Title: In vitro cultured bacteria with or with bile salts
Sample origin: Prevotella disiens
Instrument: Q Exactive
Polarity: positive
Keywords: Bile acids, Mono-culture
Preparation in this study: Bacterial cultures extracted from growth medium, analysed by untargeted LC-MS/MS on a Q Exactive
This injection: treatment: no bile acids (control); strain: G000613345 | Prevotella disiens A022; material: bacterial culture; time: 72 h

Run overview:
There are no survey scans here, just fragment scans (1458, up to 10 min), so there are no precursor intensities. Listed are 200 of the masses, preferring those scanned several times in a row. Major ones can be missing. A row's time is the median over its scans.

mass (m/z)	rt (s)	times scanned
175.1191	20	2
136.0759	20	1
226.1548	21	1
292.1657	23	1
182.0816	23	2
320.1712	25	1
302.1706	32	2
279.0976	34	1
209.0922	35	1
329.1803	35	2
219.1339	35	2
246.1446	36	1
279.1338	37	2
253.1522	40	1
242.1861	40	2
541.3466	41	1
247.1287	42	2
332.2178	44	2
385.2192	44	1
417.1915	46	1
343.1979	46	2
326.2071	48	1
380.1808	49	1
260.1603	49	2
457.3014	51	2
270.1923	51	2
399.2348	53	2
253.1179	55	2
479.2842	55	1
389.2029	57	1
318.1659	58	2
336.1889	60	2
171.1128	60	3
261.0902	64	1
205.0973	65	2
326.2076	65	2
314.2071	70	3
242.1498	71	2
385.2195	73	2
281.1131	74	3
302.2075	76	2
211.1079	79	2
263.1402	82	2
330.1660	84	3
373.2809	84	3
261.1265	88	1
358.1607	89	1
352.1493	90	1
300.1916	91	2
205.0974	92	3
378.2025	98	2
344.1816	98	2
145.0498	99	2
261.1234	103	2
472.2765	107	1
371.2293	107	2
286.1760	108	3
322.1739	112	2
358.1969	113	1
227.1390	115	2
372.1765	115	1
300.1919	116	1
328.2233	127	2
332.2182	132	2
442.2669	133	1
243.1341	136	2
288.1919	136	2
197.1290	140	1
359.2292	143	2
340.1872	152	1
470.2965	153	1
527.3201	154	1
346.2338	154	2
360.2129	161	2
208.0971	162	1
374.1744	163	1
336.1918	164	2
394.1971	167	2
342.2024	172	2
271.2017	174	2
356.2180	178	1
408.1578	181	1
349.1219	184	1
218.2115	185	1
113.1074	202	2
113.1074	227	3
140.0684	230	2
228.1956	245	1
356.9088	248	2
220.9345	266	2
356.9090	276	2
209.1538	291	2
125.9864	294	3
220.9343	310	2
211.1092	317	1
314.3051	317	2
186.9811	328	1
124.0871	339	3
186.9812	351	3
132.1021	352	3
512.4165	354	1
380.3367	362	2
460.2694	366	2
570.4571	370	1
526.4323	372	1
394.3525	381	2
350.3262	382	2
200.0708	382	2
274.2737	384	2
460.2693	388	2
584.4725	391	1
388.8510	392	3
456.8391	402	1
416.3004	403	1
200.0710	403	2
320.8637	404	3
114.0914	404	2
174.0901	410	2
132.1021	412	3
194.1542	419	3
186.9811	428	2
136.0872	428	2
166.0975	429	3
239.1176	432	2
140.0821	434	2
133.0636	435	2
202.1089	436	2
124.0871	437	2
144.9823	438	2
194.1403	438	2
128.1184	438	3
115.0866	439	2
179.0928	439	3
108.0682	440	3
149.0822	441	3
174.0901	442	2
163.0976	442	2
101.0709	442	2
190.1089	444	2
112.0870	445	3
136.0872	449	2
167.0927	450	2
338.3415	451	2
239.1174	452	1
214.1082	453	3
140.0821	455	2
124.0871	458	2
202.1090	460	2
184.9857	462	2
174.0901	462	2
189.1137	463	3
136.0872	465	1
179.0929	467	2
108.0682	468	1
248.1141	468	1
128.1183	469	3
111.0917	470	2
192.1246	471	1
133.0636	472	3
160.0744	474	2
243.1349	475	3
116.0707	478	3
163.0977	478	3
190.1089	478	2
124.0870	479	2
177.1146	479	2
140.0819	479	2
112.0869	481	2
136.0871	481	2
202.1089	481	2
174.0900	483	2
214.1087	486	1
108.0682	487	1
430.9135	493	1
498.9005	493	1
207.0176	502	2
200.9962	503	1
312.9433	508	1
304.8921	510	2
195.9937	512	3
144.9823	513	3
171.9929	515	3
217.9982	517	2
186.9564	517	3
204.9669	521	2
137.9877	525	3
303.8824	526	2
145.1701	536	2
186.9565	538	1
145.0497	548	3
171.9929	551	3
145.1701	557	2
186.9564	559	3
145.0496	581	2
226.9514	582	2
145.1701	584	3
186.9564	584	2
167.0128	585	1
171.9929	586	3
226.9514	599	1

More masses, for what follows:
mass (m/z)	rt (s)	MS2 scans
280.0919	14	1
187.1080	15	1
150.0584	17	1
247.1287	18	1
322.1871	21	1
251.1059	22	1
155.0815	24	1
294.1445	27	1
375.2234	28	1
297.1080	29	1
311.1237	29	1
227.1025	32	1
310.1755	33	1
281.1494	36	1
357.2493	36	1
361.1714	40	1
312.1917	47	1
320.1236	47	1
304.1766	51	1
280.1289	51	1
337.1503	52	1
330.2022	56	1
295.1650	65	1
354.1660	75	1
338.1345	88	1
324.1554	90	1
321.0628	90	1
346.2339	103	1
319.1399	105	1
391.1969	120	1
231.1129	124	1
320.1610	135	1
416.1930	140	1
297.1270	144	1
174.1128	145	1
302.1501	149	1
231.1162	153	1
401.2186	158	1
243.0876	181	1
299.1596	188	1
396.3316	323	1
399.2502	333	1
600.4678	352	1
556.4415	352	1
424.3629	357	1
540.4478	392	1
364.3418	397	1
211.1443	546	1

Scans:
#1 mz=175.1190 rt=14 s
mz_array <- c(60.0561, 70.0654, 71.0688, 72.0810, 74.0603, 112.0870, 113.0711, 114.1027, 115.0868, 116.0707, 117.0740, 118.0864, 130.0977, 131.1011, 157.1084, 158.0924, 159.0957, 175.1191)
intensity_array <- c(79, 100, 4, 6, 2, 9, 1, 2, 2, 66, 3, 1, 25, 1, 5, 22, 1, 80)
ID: The precursor loses H3N (ammonia) to 158.0924. Arginine, C6H14N4O2, [M+H]+, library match (level 2). SMILES N=C(N)NCCCC(N)C(=O)O

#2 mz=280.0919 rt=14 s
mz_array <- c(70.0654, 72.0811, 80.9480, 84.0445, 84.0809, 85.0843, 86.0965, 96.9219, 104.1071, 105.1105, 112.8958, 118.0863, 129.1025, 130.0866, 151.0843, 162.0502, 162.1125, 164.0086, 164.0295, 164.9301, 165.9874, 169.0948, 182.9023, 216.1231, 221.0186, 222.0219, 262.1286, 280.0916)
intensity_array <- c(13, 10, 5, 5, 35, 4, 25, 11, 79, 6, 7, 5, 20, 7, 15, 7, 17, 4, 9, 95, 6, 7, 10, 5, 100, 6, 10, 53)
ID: [M+Na]+ of C8H20NO6P; best candidate, uncertain: Glycero-3-phosphocholine, C[N+](C)(C)CCOP(=O)([O-])OCC(O)CO. A better scan would help confirm this. (p = 0.52).
Candidates for C8H20NO6P [M+Na]+, with the chance of each:
  Glycero-3-phosphocholine, C[N+](C)(C)CCOP(=O)([O-])OCC(O)CO, p=52%
  beta-glycerylphosphocholine, C[N+](C)(C)CCOP(=O)([O-])OC(CO)CO, p=13%
  other, p=35%

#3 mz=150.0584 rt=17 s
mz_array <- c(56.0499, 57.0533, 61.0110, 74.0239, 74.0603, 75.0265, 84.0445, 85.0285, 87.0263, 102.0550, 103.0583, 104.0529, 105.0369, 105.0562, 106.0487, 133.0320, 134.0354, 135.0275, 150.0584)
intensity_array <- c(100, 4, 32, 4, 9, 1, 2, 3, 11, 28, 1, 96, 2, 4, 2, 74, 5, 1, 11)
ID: Losses: H3N (ammonia) to 133.0320, CH2O2 (formic acid (or H2O + CO)) to 104.0529, CH4S (methanethiol) to 102.0550. Methionine, C5H11NO2S, [M+H]+, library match (level 2). SMILES CSCCC(N)C(=O)O

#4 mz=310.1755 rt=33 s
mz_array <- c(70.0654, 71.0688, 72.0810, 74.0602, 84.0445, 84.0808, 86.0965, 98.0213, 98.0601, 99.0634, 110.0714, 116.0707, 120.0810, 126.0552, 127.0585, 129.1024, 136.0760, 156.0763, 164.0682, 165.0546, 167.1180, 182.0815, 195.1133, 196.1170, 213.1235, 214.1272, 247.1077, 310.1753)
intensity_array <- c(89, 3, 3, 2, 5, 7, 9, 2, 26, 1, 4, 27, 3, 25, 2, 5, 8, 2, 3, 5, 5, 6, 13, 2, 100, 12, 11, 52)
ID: Assigned ions: 213.1235 C10H17N2O3+, 116.0707 C5H10NO2+, 70.0654 C4H8N+. Likely Pro-Pro-Pro, O=C(O)C1CCCN1C(=O)C1CCCN1C(=O)C1CCCN1 or a close isomer (C15H23N3O4, [M+H]+). (p = 0.77) Likely class: Polypeptides.

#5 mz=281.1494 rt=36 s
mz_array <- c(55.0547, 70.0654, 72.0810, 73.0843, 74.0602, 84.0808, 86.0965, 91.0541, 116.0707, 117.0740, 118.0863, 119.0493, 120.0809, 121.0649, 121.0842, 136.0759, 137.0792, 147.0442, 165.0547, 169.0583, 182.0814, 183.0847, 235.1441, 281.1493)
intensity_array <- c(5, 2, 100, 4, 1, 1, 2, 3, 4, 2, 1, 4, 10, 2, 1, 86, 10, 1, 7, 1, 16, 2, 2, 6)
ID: Fragments: 136.0759 C8H10NO+, 72.0810 C4H10N+. [M+H]+ of C14H20N2O4. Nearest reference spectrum Val-Tyr, N(C(=O)C(N)C(C)C)C(Cc1ccc(O)cc1)C(=O)O; the fit is partial, so an isomer is as likely. The spectrum does not separate it from Tyrosyl-Valine (CC(C)C(NC(=O)C(N)Cc1ccc(O)cc1)C(=O)O).

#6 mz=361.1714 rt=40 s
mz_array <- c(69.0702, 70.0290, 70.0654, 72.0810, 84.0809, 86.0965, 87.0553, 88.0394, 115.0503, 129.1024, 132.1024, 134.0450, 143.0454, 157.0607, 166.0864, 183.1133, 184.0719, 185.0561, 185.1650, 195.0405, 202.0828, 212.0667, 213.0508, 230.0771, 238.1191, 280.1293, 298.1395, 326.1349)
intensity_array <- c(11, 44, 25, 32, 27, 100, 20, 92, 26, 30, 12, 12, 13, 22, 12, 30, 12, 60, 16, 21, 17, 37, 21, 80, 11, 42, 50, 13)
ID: Fragment formulas: 230.0771 C8H12N3O5+, 185.0561 C7H9N2O4+, 88.0394 C3H6NO2+, 86.0965 C5H12N+. Tentatively Asp-Asn-Ile, CCC(C)C(NC(=O)C(CC(N)=O)NC(=O)C(N)CC(=O)O)C(=O)O or a related isomer (C14H24N4O7, [M+H]+). (p = 0.52).
Candidates for C14H24N4O7 [M+H]+, with the chance of each:
  Asp-Asn-Ile, CCC(C)C(NC(=O)C(CC(N)=O)NC(=O)C(N)CC(=O)O)C(=O)O, p=41%
  Asn-Asp-Ile, CCC(C)C(NC(=O)C(CC(=O)O)NC(=O)C(N)CC(N)=O)C(=O)O, p=3%
  Asp-Asn-Leu, CC(C)CC(NC(=O)C(CC(N)=O)NC(=O)C(N)CC(=O)O)C(=O)O, p=3%
  other, p=53%

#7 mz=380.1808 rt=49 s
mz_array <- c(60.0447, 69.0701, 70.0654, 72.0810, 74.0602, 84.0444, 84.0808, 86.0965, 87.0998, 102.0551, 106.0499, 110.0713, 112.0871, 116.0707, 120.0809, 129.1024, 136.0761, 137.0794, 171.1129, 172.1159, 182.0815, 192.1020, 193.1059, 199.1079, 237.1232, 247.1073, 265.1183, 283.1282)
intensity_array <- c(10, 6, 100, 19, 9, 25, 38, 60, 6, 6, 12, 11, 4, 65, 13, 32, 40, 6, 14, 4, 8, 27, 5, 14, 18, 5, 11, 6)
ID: Fragment formulas: 136.0761 C8H10NO+, 129.1024 C6H13N2O+, 116.0707 C5H10NO2+, 86.0965 C5H12N+, 84.0808 C5H10N+, 70.0654 C4H8N+. Tentatively Tyr-Thr-Pro, CC(O)C(NC(=O)C(N)Cc1ccc(O)cc1)C(=O)N1CCCC1C(=O)O or a related isomer (C18H25N3O6, [M+H]+). (p = 0.52).
Candidates for C18H25N3O6 [M+H]+, with the chance of each:
  Tyr-Thr-Pro, CC(O)C(NC(=O)C(N)Cc1ccc(O)cc1)C(=O)N1CCCC1C(=O)O, p=11%
  other, p=89%

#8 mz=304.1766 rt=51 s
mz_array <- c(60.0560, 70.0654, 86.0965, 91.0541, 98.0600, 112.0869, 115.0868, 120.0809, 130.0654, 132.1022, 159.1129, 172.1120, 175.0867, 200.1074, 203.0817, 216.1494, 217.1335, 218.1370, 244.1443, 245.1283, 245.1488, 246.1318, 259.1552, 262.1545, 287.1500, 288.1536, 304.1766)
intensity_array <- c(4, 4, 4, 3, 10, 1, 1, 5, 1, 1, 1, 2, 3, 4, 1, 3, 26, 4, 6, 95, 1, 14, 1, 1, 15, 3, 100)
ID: Fragments: 287.1500 C15H19N4O2+, 245.1283 C14H17N2O2+, 217.1335 C13H17N2O+, 98.0600 C5H8NO+. Likely N=C(N)NCCCC1NC(=O)C(Cc2ccccc2)NC1=O or a close isomer (C15H21N5O2, [M+H]+). (p = 0.76)

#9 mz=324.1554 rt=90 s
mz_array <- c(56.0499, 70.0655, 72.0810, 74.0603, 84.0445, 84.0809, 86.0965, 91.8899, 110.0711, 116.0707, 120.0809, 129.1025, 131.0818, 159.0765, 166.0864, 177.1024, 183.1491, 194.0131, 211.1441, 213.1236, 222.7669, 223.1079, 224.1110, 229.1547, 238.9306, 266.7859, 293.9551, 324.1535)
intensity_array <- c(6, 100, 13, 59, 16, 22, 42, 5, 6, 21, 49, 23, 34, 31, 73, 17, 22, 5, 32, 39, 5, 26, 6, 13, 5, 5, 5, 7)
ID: Peaks explained: 166.0864 C9H12NO2+, 70.0655 C4H8N+. Likely Thr-Gly-Phe, CC(O)C(N)C(=O)NCC(=O)NC(Cc1ccccc1)C(=O)O or a close isomer (C15H21N3O5, [M+H]+). (p = 0.72)

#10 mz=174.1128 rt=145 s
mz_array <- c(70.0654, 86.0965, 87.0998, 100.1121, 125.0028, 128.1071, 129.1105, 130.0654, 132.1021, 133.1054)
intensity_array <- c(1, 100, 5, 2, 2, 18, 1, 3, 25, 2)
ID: Losses: C2H2O (ketene) to 132.1021, CH2O2 (formic acid (or H2O + CO)) to 128.1071. Marker ions: 86.0965 leucine/isoleucine immonium. [M+H]+, C8H15NO3, CC(=O)NC(CC(C)C)C(=O)O, N-acetyl-l-leucine [level 2] Ambiguous: N-Acetyl-D-allo-isoleucine (CCC(C)C(NC(C)=O)C(=O)O) fits too.

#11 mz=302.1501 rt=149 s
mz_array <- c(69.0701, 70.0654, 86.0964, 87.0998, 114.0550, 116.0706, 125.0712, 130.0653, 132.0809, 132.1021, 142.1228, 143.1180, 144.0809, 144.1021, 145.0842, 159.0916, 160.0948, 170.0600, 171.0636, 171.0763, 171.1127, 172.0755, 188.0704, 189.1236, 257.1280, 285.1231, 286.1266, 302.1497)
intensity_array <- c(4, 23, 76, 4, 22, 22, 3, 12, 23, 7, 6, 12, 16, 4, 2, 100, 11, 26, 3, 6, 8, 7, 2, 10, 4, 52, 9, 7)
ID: Fragments: 285.1231 C16H17N2O3+, 170.0600 C11H8NO+, 159.0916 C10H11N2+, 132.0809 C9H10N+, 86.0964 C5H12N+, 70.0654 C4H8N+. Likely trp-pro, NC(Cc1c[nH]c2ccccc12)C(=O)N1CCCC1C(=O)O or a close isomer (C16H19N3O3, [M+H]+). (p = 0.78) Likely class: Carboxylic acids and derivatives.

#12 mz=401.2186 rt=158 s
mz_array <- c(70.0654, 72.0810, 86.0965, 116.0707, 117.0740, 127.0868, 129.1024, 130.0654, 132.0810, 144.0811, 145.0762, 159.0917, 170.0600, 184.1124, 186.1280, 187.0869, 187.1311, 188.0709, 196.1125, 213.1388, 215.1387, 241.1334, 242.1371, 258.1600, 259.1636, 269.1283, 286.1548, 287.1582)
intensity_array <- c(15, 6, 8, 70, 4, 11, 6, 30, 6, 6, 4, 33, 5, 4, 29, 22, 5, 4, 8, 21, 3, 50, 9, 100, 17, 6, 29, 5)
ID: Assigned product ions: 258.1600 C15H20N3O+, 116.0707 C5H10NO2+. Likely CC(C)C(NC(=O)C(N)Cc1c[nH]c2ccccc12)C(=O)N1CCCC1C(=O)O or a close isomer (C21H28N4O4, [M+H]+). (p = 0.77)

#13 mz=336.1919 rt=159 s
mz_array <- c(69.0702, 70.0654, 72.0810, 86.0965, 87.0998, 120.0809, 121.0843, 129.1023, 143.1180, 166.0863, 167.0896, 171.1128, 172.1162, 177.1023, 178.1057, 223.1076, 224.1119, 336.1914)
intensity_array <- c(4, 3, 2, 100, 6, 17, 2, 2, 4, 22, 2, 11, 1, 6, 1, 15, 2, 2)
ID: Fragment formulas: 166.0863 C9H12NO2+, 86.0965 C5H12N+. Tentatively Ile-Gly-Phe, CCC(C)C(N)C(=O)NCC(=O)NC(Cc1ccccc1)C(=O)O or a related isomer (C17H25N3O4, [M+H]+). (p = 0.61)

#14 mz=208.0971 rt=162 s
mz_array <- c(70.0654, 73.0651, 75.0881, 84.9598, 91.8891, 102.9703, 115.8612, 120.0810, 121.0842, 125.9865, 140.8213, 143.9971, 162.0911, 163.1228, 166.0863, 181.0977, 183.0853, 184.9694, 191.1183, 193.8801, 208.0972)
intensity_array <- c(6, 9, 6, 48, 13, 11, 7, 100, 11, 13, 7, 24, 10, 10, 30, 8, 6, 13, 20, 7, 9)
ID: Fragment formulas: 166.0863 C9H12NO2+, 120.0810 C8H10N+. [M+H]+ of C11H13NO3, probably N-acetylphenylalanine, CC(=O)NC(Cc1ccccc1)C(=O)O. Much of the strong signal is not assigned to this ion.

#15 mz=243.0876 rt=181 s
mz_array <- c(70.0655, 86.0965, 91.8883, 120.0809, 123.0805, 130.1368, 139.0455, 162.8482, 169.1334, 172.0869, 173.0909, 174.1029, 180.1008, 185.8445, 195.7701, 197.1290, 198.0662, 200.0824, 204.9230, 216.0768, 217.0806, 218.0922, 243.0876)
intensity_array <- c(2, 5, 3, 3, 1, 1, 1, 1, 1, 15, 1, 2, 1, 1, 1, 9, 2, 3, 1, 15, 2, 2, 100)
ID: Assigned ions: 216.0768 C11H10N3O2+, 172.0869 C10H10N3+. [M+H]+ of C12H10N4O2, probably lumichrome, Cc1cc2nc3[nH]c(=O)[nH]c(=O)c3nc2cc1C. (p = 0.71).
Candidates for C12H10N4O2 [M+H]+, with the chance of each:
  lumichrome, Cc1cc2nc3[nH]c(=O)[nH]c(=O)c3nc2cc1C, p=71%
  8,9-dimethyl-1H-pyrimido[5,4-c]cinnoline-2,4-dione, Cc1cc2nnc3c(=O)[nH]c(=O)[nH]c3c2cc1C, p=10%
  1,8-dimethylbenzo[g]pteridine-2,4-dione, Cc1ccc2nc3c(=O)[nH]c(=O)n(C)c3nc2c1, p=4%
  other, p=15%

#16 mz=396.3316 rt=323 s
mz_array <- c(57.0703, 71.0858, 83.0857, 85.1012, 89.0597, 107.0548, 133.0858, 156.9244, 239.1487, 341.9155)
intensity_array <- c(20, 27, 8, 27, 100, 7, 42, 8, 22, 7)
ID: Fragment formulas: 239.1487 C10H23O6+, 133.0858 C6H13O3+, 89.0597 C4H9O2+, 85.1012 C6H13+, 71.0858 C5H11+, 57.0703 C4H9+. Tentatively 2-[2-[2-[2-(2-decoxyethoxy)ethoxy]ethoxy]ethoxy]ethanol, CCCCCCCCCCOCCOCCOCCOCCOCCO or a related isomer (C20H42O6, [M+NH4]+). (p = 0.50)

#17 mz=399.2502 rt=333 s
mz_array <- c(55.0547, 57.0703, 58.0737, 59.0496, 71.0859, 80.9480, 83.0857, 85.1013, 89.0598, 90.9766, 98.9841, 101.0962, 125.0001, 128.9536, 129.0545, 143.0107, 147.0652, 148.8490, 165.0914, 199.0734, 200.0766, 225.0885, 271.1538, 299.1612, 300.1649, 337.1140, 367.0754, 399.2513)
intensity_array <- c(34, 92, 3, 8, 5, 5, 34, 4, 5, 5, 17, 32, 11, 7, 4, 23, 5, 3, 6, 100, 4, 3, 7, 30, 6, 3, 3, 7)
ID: Fragments: 199.0734 C6H16O5P+, 57.0703 C4H9+, 55.0547 C4H7+. Best structure, with high confidence: Tri(butoxyethyl)phosphate, CCCCOCCOP(=O)(OCCOCCCC)OCCOCCCC (C18H39O7P, [M+H]+). (p = 0.96). Likely class: Organic phosphoric acids and derivatives.
Candidates for C18H39O7P [M+H]+, with the chance of each:
  Tri(butoxyethyl)phosphate, CCCCOCCOP(=O)(OCCOCCCC)OCCOCCCC, p=96%
  other, p=4%

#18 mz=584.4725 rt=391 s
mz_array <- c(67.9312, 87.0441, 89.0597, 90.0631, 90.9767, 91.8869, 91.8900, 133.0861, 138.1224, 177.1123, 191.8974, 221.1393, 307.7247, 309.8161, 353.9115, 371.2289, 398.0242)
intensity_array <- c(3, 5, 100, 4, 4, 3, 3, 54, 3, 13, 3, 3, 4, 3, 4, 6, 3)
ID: Assigned ions: 371.2289 C16H35O9+, 177.1123 C8H17O4+, 133.0861 C6H13O3+, 89.0597 C4H9O2+. Tentatively CCCCCCCCCCCCCCOCCOCCOCCOCCOCCOCCOCCOCCO or a related isomer (C30H62O9, [M+NH4]+). (p = 0.59)

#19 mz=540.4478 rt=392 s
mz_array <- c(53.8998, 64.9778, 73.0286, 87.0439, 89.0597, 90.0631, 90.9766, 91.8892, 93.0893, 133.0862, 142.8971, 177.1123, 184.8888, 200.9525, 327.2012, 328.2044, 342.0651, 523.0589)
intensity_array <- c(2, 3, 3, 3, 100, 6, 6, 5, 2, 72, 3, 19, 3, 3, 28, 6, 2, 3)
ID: Tentatively CCCCCCCCCCCCCCOCCOCCOCCOCCOCCOCCOCCO or a related isomer (C28H58O8, [M+NH4]+). (p = 0.59)

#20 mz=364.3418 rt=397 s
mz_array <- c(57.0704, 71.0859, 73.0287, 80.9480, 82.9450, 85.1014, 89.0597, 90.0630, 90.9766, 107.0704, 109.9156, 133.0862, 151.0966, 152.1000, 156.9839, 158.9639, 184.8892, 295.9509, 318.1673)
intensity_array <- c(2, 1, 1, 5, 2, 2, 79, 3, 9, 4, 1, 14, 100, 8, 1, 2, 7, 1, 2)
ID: Fragments: 151.0966 C6H15O4+, 107.0704 C4H11O3+. Tentatively 2-[2-(2-tetradecoxyethoxy)ethoxy]ethanol, CCCCCCCCCCCCCCOCCOCCOCCO or a related isomer (C20H42O4, [M+NH4]+). (p = 0.52) Likely class: Organooxygen compounds.

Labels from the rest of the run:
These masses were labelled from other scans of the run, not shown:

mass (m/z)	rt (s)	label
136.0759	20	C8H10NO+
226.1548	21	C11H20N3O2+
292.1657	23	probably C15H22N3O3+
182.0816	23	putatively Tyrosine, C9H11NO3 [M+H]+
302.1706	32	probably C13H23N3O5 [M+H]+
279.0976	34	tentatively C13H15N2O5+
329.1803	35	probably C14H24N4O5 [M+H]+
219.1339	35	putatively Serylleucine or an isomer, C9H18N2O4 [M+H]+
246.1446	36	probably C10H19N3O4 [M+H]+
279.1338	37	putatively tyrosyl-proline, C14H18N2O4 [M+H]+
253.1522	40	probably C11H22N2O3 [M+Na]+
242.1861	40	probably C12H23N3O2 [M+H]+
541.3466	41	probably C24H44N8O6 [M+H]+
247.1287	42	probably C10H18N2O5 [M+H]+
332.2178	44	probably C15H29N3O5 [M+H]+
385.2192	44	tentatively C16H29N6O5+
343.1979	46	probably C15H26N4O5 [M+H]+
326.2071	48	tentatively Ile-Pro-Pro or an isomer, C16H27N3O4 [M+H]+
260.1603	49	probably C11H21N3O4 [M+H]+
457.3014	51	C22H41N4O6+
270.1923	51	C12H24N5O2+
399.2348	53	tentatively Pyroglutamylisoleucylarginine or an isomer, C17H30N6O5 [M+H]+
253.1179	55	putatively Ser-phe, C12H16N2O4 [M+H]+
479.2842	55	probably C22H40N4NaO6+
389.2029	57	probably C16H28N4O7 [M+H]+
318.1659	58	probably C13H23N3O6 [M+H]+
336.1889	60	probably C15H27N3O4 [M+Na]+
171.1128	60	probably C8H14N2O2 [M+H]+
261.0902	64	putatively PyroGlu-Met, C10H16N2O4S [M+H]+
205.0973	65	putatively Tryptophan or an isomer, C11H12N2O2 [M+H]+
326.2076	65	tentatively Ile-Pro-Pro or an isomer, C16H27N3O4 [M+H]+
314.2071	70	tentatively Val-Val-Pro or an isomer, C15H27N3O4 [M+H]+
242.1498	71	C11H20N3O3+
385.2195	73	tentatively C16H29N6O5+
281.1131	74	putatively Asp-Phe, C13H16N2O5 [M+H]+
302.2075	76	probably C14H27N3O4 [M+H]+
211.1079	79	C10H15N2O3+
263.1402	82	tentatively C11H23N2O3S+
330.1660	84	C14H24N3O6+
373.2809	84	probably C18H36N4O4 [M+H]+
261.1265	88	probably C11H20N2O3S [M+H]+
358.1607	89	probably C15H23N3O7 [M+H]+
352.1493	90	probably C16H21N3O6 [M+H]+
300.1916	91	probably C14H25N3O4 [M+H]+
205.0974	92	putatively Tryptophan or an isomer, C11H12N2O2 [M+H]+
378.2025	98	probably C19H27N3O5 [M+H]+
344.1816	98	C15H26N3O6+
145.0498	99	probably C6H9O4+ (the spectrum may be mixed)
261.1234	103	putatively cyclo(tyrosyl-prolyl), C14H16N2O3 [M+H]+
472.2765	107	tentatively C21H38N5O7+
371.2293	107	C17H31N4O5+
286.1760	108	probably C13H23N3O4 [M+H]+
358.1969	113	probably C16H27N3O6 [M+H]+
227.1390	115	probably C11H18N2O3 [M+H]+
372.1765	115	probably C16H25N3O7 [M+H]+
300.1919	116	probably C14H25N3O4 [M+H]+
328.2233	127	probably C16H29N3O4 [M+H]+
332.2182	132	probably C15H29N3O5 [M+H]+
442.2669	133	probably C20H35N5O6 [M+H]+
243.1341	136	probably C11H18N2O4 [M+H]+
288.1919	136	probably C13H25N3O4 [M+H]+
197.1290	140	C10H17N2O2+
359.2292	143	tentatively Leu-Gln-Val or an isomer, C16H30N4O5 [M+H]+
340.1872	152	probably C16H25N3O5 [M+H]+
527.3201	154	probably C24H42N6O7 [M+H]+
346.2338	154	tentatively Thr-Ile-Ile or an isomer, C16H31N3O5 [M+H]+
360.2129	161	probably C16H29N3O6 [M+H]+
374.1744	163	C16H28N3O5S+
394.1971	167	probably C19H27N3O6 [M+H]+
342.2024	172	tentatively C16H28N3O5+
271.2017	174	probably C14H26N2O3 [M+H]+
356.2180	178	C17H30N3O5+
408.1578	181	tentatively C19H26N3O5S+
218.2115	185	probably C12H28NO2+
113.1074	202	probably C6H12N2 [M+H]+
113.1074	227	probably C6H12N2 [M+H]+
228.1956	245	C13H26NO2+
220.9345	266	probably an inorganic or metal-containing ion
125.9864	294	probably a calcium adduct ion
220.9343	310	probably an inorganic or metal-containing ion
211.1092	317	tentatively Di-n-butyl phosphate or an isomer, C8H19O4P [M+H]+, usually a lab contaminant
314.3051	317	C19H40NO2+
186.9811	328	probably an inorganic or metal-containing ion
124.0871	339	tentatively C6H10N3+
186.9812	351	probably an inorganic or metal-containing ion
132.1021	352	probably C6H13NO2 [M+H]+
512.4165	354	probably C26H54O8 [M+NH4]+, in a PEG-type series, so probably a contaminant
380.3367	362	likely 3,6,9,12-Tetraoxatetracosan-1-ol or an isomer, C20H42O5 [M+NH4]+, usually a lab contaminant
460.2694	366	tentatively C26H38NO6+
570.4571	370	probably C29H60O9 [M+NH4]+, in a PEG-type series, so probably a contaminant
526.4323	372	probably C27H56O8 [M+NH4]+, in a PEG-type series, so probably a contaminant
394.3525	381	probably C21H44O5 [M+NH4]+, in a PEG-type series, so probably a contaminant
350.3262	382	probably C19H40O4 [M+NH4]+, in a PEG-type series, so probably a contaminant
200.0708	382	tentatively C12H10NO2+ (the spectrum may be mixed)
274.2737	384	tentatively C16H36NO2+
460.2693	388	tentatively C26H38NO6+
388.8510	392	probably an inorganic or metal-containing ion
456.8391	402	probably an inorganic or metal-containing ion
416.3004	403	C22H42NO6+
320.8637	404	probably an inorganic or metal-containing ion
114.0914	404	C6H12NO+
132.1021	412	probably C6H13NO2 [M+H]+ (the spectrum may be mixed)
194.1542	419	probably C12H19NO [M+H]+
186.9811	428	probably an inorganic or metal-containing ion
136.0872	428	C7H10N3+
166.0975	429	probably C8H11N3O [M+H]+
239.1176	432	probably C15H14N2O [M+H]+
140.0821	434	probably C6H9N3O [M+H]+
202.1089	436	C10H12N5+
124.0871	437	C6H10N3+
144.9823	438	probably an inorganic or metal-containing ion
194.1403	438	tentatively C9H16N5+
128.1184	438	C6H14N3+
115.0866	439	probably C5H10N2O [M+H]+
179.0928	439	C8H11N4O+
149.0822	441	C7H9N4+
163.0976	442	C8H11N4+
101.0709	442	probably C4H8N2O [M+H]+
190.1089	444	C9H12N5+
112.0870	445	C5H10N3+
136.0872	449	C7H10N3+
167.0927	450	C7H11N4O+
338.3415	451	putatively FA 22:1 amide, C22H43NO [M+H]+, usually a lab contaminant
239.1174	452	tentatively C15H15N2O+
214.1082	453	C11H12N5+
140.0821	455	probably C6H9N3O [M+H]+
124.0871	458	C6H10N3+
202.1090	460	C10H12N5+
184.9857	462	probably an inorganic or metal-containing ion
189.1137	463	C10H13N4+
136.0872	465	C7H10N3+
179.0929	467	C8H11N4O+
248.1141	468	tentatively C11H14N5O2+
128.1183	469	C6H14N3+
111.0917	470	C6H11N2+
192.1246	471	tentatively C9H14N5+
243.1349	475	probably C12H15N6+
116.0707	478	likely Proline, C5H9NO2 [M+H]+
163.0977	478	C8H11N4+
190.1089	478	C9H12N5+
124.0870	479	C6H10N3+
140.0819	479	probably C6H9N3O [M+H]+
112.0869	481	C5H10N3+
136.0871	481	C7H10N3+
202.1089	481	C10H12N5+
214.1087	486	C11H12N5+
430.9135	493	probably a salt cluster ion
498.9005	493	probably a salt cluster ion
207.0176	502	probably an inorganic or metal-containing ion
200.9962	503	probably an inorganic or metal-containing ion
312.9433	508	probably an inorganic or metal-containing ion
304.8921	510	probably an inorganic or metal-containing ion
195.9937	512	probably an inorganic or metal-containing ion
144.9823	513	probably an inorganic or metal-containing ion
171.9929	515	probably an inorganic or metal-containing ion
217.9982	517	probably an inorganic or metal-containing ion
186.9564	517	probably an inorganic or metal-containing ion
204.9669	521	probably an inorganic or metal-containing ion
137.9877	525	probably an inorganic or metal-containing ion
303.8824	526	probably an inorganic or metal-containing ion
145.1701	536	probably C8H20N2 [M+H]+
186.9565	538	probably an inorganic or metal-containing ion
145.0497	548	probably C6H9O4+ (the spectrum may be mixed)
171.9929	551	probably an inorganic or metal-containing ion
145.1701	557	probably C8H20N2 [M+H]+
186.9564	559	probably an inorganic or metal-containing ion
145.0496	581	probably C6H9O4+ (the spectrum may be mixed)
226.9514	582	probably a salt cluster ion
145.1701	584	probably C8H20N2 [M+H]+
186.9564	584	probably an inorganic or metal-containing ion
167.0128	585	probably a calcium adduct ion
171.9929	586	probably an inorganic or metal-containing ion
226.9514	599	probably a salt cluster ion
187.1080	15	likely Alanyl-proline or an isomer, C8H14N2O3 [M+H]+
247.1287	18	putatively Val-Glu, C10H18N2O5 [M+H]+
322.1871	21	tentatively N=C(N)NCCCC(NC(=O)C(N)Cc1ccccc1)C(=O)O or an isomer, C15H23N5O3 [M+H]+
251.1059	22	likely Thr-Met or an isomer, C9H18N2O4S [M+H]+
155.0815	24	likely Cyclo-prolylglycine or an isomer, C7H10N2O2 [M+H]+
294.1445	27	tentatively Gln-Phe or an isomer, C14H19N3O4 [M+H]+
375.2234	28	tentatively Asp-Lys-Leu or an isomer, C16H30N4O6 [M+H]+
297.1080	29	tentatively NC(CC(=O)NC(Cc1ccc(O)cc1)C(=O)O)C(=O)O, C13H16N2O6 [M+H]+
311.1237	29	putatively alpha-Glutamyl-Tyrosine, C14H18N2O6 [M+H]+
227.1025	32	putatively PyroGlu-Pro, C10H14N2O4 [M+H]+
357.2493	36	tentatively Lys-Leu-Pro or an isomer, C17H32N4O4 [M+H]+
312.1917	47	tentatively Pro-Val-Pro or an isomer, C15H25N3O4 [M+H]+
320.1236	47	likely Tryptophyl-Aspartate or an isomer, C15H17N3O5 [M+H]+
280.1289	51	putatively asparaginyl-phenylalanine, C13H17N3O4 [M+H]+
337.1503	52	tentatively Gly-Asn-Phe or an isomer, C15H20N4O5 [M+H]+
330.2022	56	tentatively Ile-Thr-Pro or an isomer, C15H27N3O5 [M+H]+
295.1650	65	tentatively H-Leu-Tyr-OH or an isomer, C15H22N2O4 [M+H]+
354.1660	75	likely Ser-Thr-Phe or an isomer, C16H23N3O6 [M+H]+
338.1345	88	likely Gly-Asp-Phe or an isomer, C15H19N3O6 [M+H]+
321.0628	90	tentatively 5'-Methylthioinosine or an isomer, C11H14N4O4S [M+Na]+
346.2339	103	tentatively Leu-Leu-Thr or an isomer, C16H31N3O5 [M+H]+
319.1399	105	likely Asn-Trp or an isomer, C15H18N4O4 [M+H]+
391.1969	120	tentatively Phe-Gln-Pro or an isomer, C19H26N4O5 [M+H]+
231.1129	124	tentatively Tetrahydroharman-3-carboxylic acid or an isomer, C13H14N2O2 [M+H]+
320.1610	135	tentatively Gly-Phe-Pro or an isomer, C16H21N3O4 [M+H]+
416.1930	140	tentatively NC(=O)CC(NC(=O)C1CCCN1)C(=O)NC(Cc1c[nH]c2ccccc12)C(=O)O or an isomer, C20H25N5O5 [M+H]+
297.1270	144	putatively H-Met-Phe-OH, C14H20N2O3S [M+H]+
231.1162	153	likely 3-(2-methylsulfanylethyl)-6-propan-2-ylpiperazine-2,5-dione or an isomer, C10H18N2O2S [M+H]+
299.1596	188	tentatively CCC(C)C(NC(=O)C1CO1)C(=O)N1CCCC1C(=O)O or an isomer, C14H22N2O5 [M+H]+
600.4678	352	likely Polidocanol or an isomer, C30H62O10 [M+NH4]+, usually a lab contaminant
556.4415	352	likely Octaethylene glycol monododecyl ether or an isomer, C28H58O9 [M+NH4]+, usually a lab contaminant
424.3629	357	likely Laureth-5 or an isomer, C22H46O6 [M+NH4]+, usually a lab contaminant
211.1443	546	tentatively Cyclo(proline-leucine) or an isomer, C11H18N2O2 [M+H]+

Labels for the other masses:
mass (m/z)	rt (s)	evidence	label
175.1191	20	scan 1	putatively Arginine, C6H14N4O2 [M+H]+
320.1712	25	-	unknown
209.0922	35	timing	probably [M+H-H2O]+ of the molecule that gives 227.1025 (putatively PyroGlu-Pro)
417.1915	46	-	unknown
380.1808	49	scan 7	tentatively Tyr-Thr-Pro or an isomer, C18H25N3O6 [M+H]+
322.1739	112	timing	probably [M+Na]+ of the molecule that gives 300.1919 (C14H25N3O4)
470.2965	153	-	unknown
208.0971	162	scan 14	likely N-acetylphenylalanine, C11H13NO3 [M+H]+ (the spectrum may be mixed)
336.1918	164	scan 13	tentatively Ile-Gly-Phe or an isomer, C17H25N3O4 [M+H]+
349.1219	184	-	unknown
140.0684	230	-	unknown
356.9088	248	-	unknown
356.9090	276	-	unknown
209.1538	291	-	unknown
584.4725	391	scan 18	tentatively CCCCCCCCCCCCCCOCCOCCOCCOCCOCCOCCOCCOCCO or an isomer, C30H62O9 [M+NH4]+, usually a lab contaminant
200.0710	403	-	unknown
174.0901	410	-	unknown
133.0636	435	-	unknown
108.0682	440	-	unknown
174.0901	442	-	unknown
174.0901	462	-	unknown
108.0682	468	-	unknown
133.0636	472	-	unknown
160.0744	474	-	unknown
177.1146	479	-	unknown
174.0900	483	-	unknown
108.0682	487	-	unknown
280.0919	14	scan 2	tentatively Glycero-3-phosphocholine, C8H20NO6P [M+Na]+
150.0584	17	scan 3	putatively Methionine, C5H11NO2S [M+H]+
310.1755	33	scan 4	likely Pro-Pro-Pro or an isomer, C15H23N3O4 [M+H]+
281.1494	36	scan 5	tentatively Val-Tyr or an isomer, C14H20N2O4 [M+H]+
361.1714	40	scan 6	tentatively Asp-Asn-Ile or an isomer, C14H24N4O7 [M+H]+
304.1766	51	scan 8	likely N=C(N)NCCCC1NC(=O)C(Cc2ccccc2)NC1=O or an isomer, C15H21N5O2 [M+H]+
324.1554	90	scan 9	likely Thr-Gly-Phe or an isomer, C15H21N3O5 [M+H]+
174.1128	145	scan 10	putatively N-acetyl-l-leucine or an isomer, C8H15NO3 [M+H]+
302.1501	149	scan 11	likely trp-pro or an isomer, C16H19N3O3 [M+H]+
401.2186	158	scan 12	likely CC(C)C(NC(=O)C(N)Cc1c[nH]c2ccccc12)C(=O)N1CCCC1C(=O)O or an isomer, C21H28N4O4 [M+H]+
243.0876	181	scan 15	likely lumichrome, C12H10N4O2 [M+H]+
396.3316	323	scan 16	tentatively 2-[2-[2-[2-(2-decoxyethoxy)ethoxy]ethoxy]ethoxy]ethanol or an isomer, C20H42O6 [M+NH4]+, usually a lab contaminant
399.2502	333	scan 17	Tri(butoxyethyl)phosphate, C18H39O7P [M+H]+, usually a lab contaminant
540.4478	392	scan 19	tentatively CCCCCCCCCCCCCCOCCOCCOCCOCCOCCOCCOCCO or an isomer, C28H58O8 [M+NH4]+, usually a lab contaminant
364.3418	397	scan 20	tentatively 2-[2-(2-tetradecoxyethoxy)ethoxy]ethanol or an isomer, C20H42O4 [M+NH4]+, usually a lab contaminant

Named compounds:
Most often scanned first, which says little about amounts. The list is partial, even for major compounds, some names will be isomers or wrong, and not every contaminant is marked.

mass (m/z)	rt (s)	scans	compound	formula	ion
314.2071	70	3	tentatively Val-Val-Pro or an isomer	C15H27N3O4	[M+H]+
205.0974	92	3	putatively Tryptophan or an isomer	C11H12N2O2	[M+H]+
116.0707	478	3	likely Proline	C5H9NO2	[M+H]+
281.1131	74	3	putatively Asp-Phe	C13H16N2O5	[M+H]+
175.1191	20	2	putatively Arginine	C6H14N4O2	[M+H]+
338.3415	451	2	putatively FA 22:1 amide, usually a lab contaminant	C22H43NO	[M+H]+
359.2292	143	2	tentatively Leu-Gln-Val or an isomer	C16H30N4O5	[M+H]+
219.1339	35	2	putatively Serylleucine or an isomer	C9H18N2O4	[M+H]+
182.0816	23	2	putatively Tyrosine	C9H11NO3	[M+H]+
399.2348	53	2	tentatively Pyroglutamylisoleucylarginine or an isomer	C17H30N6O5	[M+H]+
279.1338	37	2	putatively tyrosyl-proline	C14H18N2O4	[M+H]+
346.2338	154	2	tentatively Thr-Ile-Ile or an isomer	C16H31N3O5	[M+H]+
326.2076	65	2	tentatively Ile-Pro-Pro or an isomer	C16H27N3O4	[M+H]+
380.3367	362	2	likely 3,6,9,12-Tetraoxatetracosan-1-ol or an isomer, usually a lab contaminant	C20H42O5	[M+NH4]+
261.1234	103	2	putatively cyclo(tyrosyl-prolyl)	C14H16N2O3	[M+H]+
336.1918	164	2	tentatively Ile-Gly-Phe or an isomer	C17H25N3O4	[M+H]+
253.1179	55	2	putatively Ser-phe	C12H16N2O4	[M+H]+
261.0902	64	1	putatively PyroGlu-Met	C10H16N2O4S	[M+H]+
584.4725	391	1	tentatively CCCCCCCCCCCCCCOCCOCCOCCOCCOCCOCCOCCOCCO or an isomer, usually a lab contaminant	C30H62O9	[M+NH4]+
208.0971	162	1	likely N-acetylphenylalanine (the spectrum may be mixed)	C11H13NO3	[M+H]+
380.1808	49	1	tentatively Tyr-Thr-Pro or an isomer	C18H25N3O6	[M+H]+
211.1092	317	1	tentatively Di-n-butyl phosphate or an isomer, usually a lab contaminant	C8H19O4P	[M+H]+
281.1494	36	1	tentatively Val-Tyr or an isomer	C14H20N2O4	[M+H]+
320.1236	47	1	likely Tryptophyl-Aspartate or an isomer	C15H17N3O5	[M+H]+
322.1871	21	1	tentatively N=C(N)NCCCC(NC(=O)C(N)Cc1ccccc1)C(=O)O or an isomer	C15H23N5O3	[M+H]+
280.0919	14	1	tentatively Glycero-3-phosphocholine	C8H20NO6P	[M+Na]+
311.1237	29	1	putatively alpha-Glutamyl-Tyrosine	C14H18N2O6	[M+H]+
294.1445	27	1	tentatively Gln-Phe or an isomer	C14H19N3O4	[M+H]+
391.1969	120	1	tentatively Phe-Gln-Pro or an isomer	C19H26N4O5	[M+H]+
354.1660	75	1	likely Ser-Thr-Phe or an isomer	C16H23N3O6	[M+H]+
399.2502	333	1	Tri(butoxyethyl)phosphate, usually a lab contaminant	C18H39O7P	[M+H]+
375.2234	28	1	tentatively Asp-Lys-Leu or an isomer	C16H30N4O6	[M+H]+
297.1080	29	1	tentatively NC(CC(=O)NC(Cc1ccc(O)cc1)C(=O)O)C(=O)O	C13H16N2O6	[M+H]+
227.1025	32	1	putatively PyroGlu-Pro	C10H14N2O4	[M+H]+
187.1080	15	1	likely Alanyl-proline or an isomer	C8H14N2O3	[M+H]+
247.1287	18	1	putatively Val-Glu	C10H18N2O5	[M+H]+
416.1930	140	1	tentatively NC(=O)CC(NC(=O)C1CCCN1)C(=O)NC(Cc1c[nH]c2ccccc12)C(=O)O or an isomer	C20H25N5O5	[M+H]+
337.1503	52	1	tentatively Gly-Asn-Phe or an isomer	C15H20N4O5	[M+H]+
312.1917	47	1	tentatively Pro-Val-Pro or an isomer	C15H25N3O4	[M+H]+
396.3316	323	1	tentatively 2-[2-[2-[2-(2-decoxyethoxy)ethoxy]ethoxy]ethoxy]ethanol or an isomer, usually a lab contaminant	C20H42O6	[M+NH4]+
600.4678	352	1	likely Polidocanol or an isomer, usually a lab contaminant	C30H62O10	[M+NH4]+
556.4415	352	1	likely Octaethylene glycol monododecyl ether or an isomer, usually a lab contaminant	C28H58O9	[M+NH4]+
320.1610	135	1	tentatively Gly-Phe-Pro or an isomer	C16H21N3O4	[M+H]+
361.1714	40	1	tentatively Asp-Asn-Ile or an isomer	C14H24N4O7	[M+H]+
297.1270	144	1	putatively H-Met-Phe-OH	C14H20N2O3S	[M+H]+
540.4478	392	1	tentatively CCCCCCCCCCCCCCOCCOCCOCCOCCOCCOCCOCCO or an isomer, usually a lab contaminant	C28H58O8	[M+NH4]+
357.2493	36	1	tentatively Lys-Leu-Pro or an isomer	C17H32N4O4	[M+H]+
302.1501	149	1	likely trp-pro or an isomer	C16H19N3O3	[M+H]+
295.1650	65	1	tentatively H-Leu-Tyr-OH or an isomer	C15H22N2O4	[M+H]+
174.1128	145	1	putatively N-acetyl-l-leucine or an isomer	C8H15NO3	[M+H]+
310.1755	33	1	likely Pro-Pro-Pro or an isomer	C15H23N3O4	[M+H]+
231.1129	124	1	tentatively Tetrahydroharman-3-carboxylic acid or an isomer	C13H14N2O2	[M+H]+
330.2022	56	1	tentatively Ile-Thr-Pro or an isomer	C15H27N3O5	[M+H]+
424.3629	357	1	likely Laureth-5 or an isomer, usually a lab contaminant	C22H46O6	[M+NH4]+
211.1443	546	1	tentatively Cyclo(proline-leucine) or an isomer	C11H18N2O2	[M+H]+
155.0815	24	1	likely Cyclo-prolylglycine or an isomer	C7H10N2O2	[M+H]+
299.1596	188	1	tentatively CCC(C)C(NC(=O)C1CO1)C(=O)N1CCCC1C(=O)O or an isomer	C14H22N2O5	[M+H]+
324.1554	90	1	likely Thr-Gly-Phe or an isomer	C15H21N3O5	[M+H]+
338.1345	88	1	likely Gly-Asp-Phe or an isomer	C15H19N3O6	[M+H]+
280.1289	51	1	putatively asparaginyl-phenylalanine	C13H17N3O4	[M+H]+
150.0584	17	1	putatively Methionine	C5H11NO2S	[M+H]+
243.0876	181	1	likely lumichrome	C12H10N4O2	[M+H]+
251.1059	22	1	likely Thr-Met or an isomer	C9H18N2O4S	[M+H]+
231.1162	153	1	likely 3-(2-methylsulfanylethyl)-6-propan-2-ylpiperazine-2,5-dione or an isomer	C10H18N2O2S	[M+H]+
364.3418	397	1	tentatively 2-[2-(2-tetradecoxyethoxy)ethoxy]ethanol or an isomer, usually a lab contaminant	C20H42O4	[M+NH4]+
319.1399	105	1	likely Asn-Trp or an isomer	C15H18N4O4	[M+H]+
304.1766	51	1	likely N=C(N)NCCCC1NC(=O)C(Cc2ccccc2)NC1=O or an isomer	C15H21N5O2	[M+H]+
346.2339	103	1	tentatively Leu-Leu-Thr or an isomer	C16H31N3O5	[M+H]+
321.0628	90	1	tentatively 5'-Methylthioinosine or an isomer	C11H14N4O4S	[M+Na]+
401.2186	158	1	likely CC(C)C(NC(=O)C(N)Cc1c[nH]c2ccccc12)C(=O)N1CCCC1C(=O)O or an isomer	C21H28N4O4	[M+H]+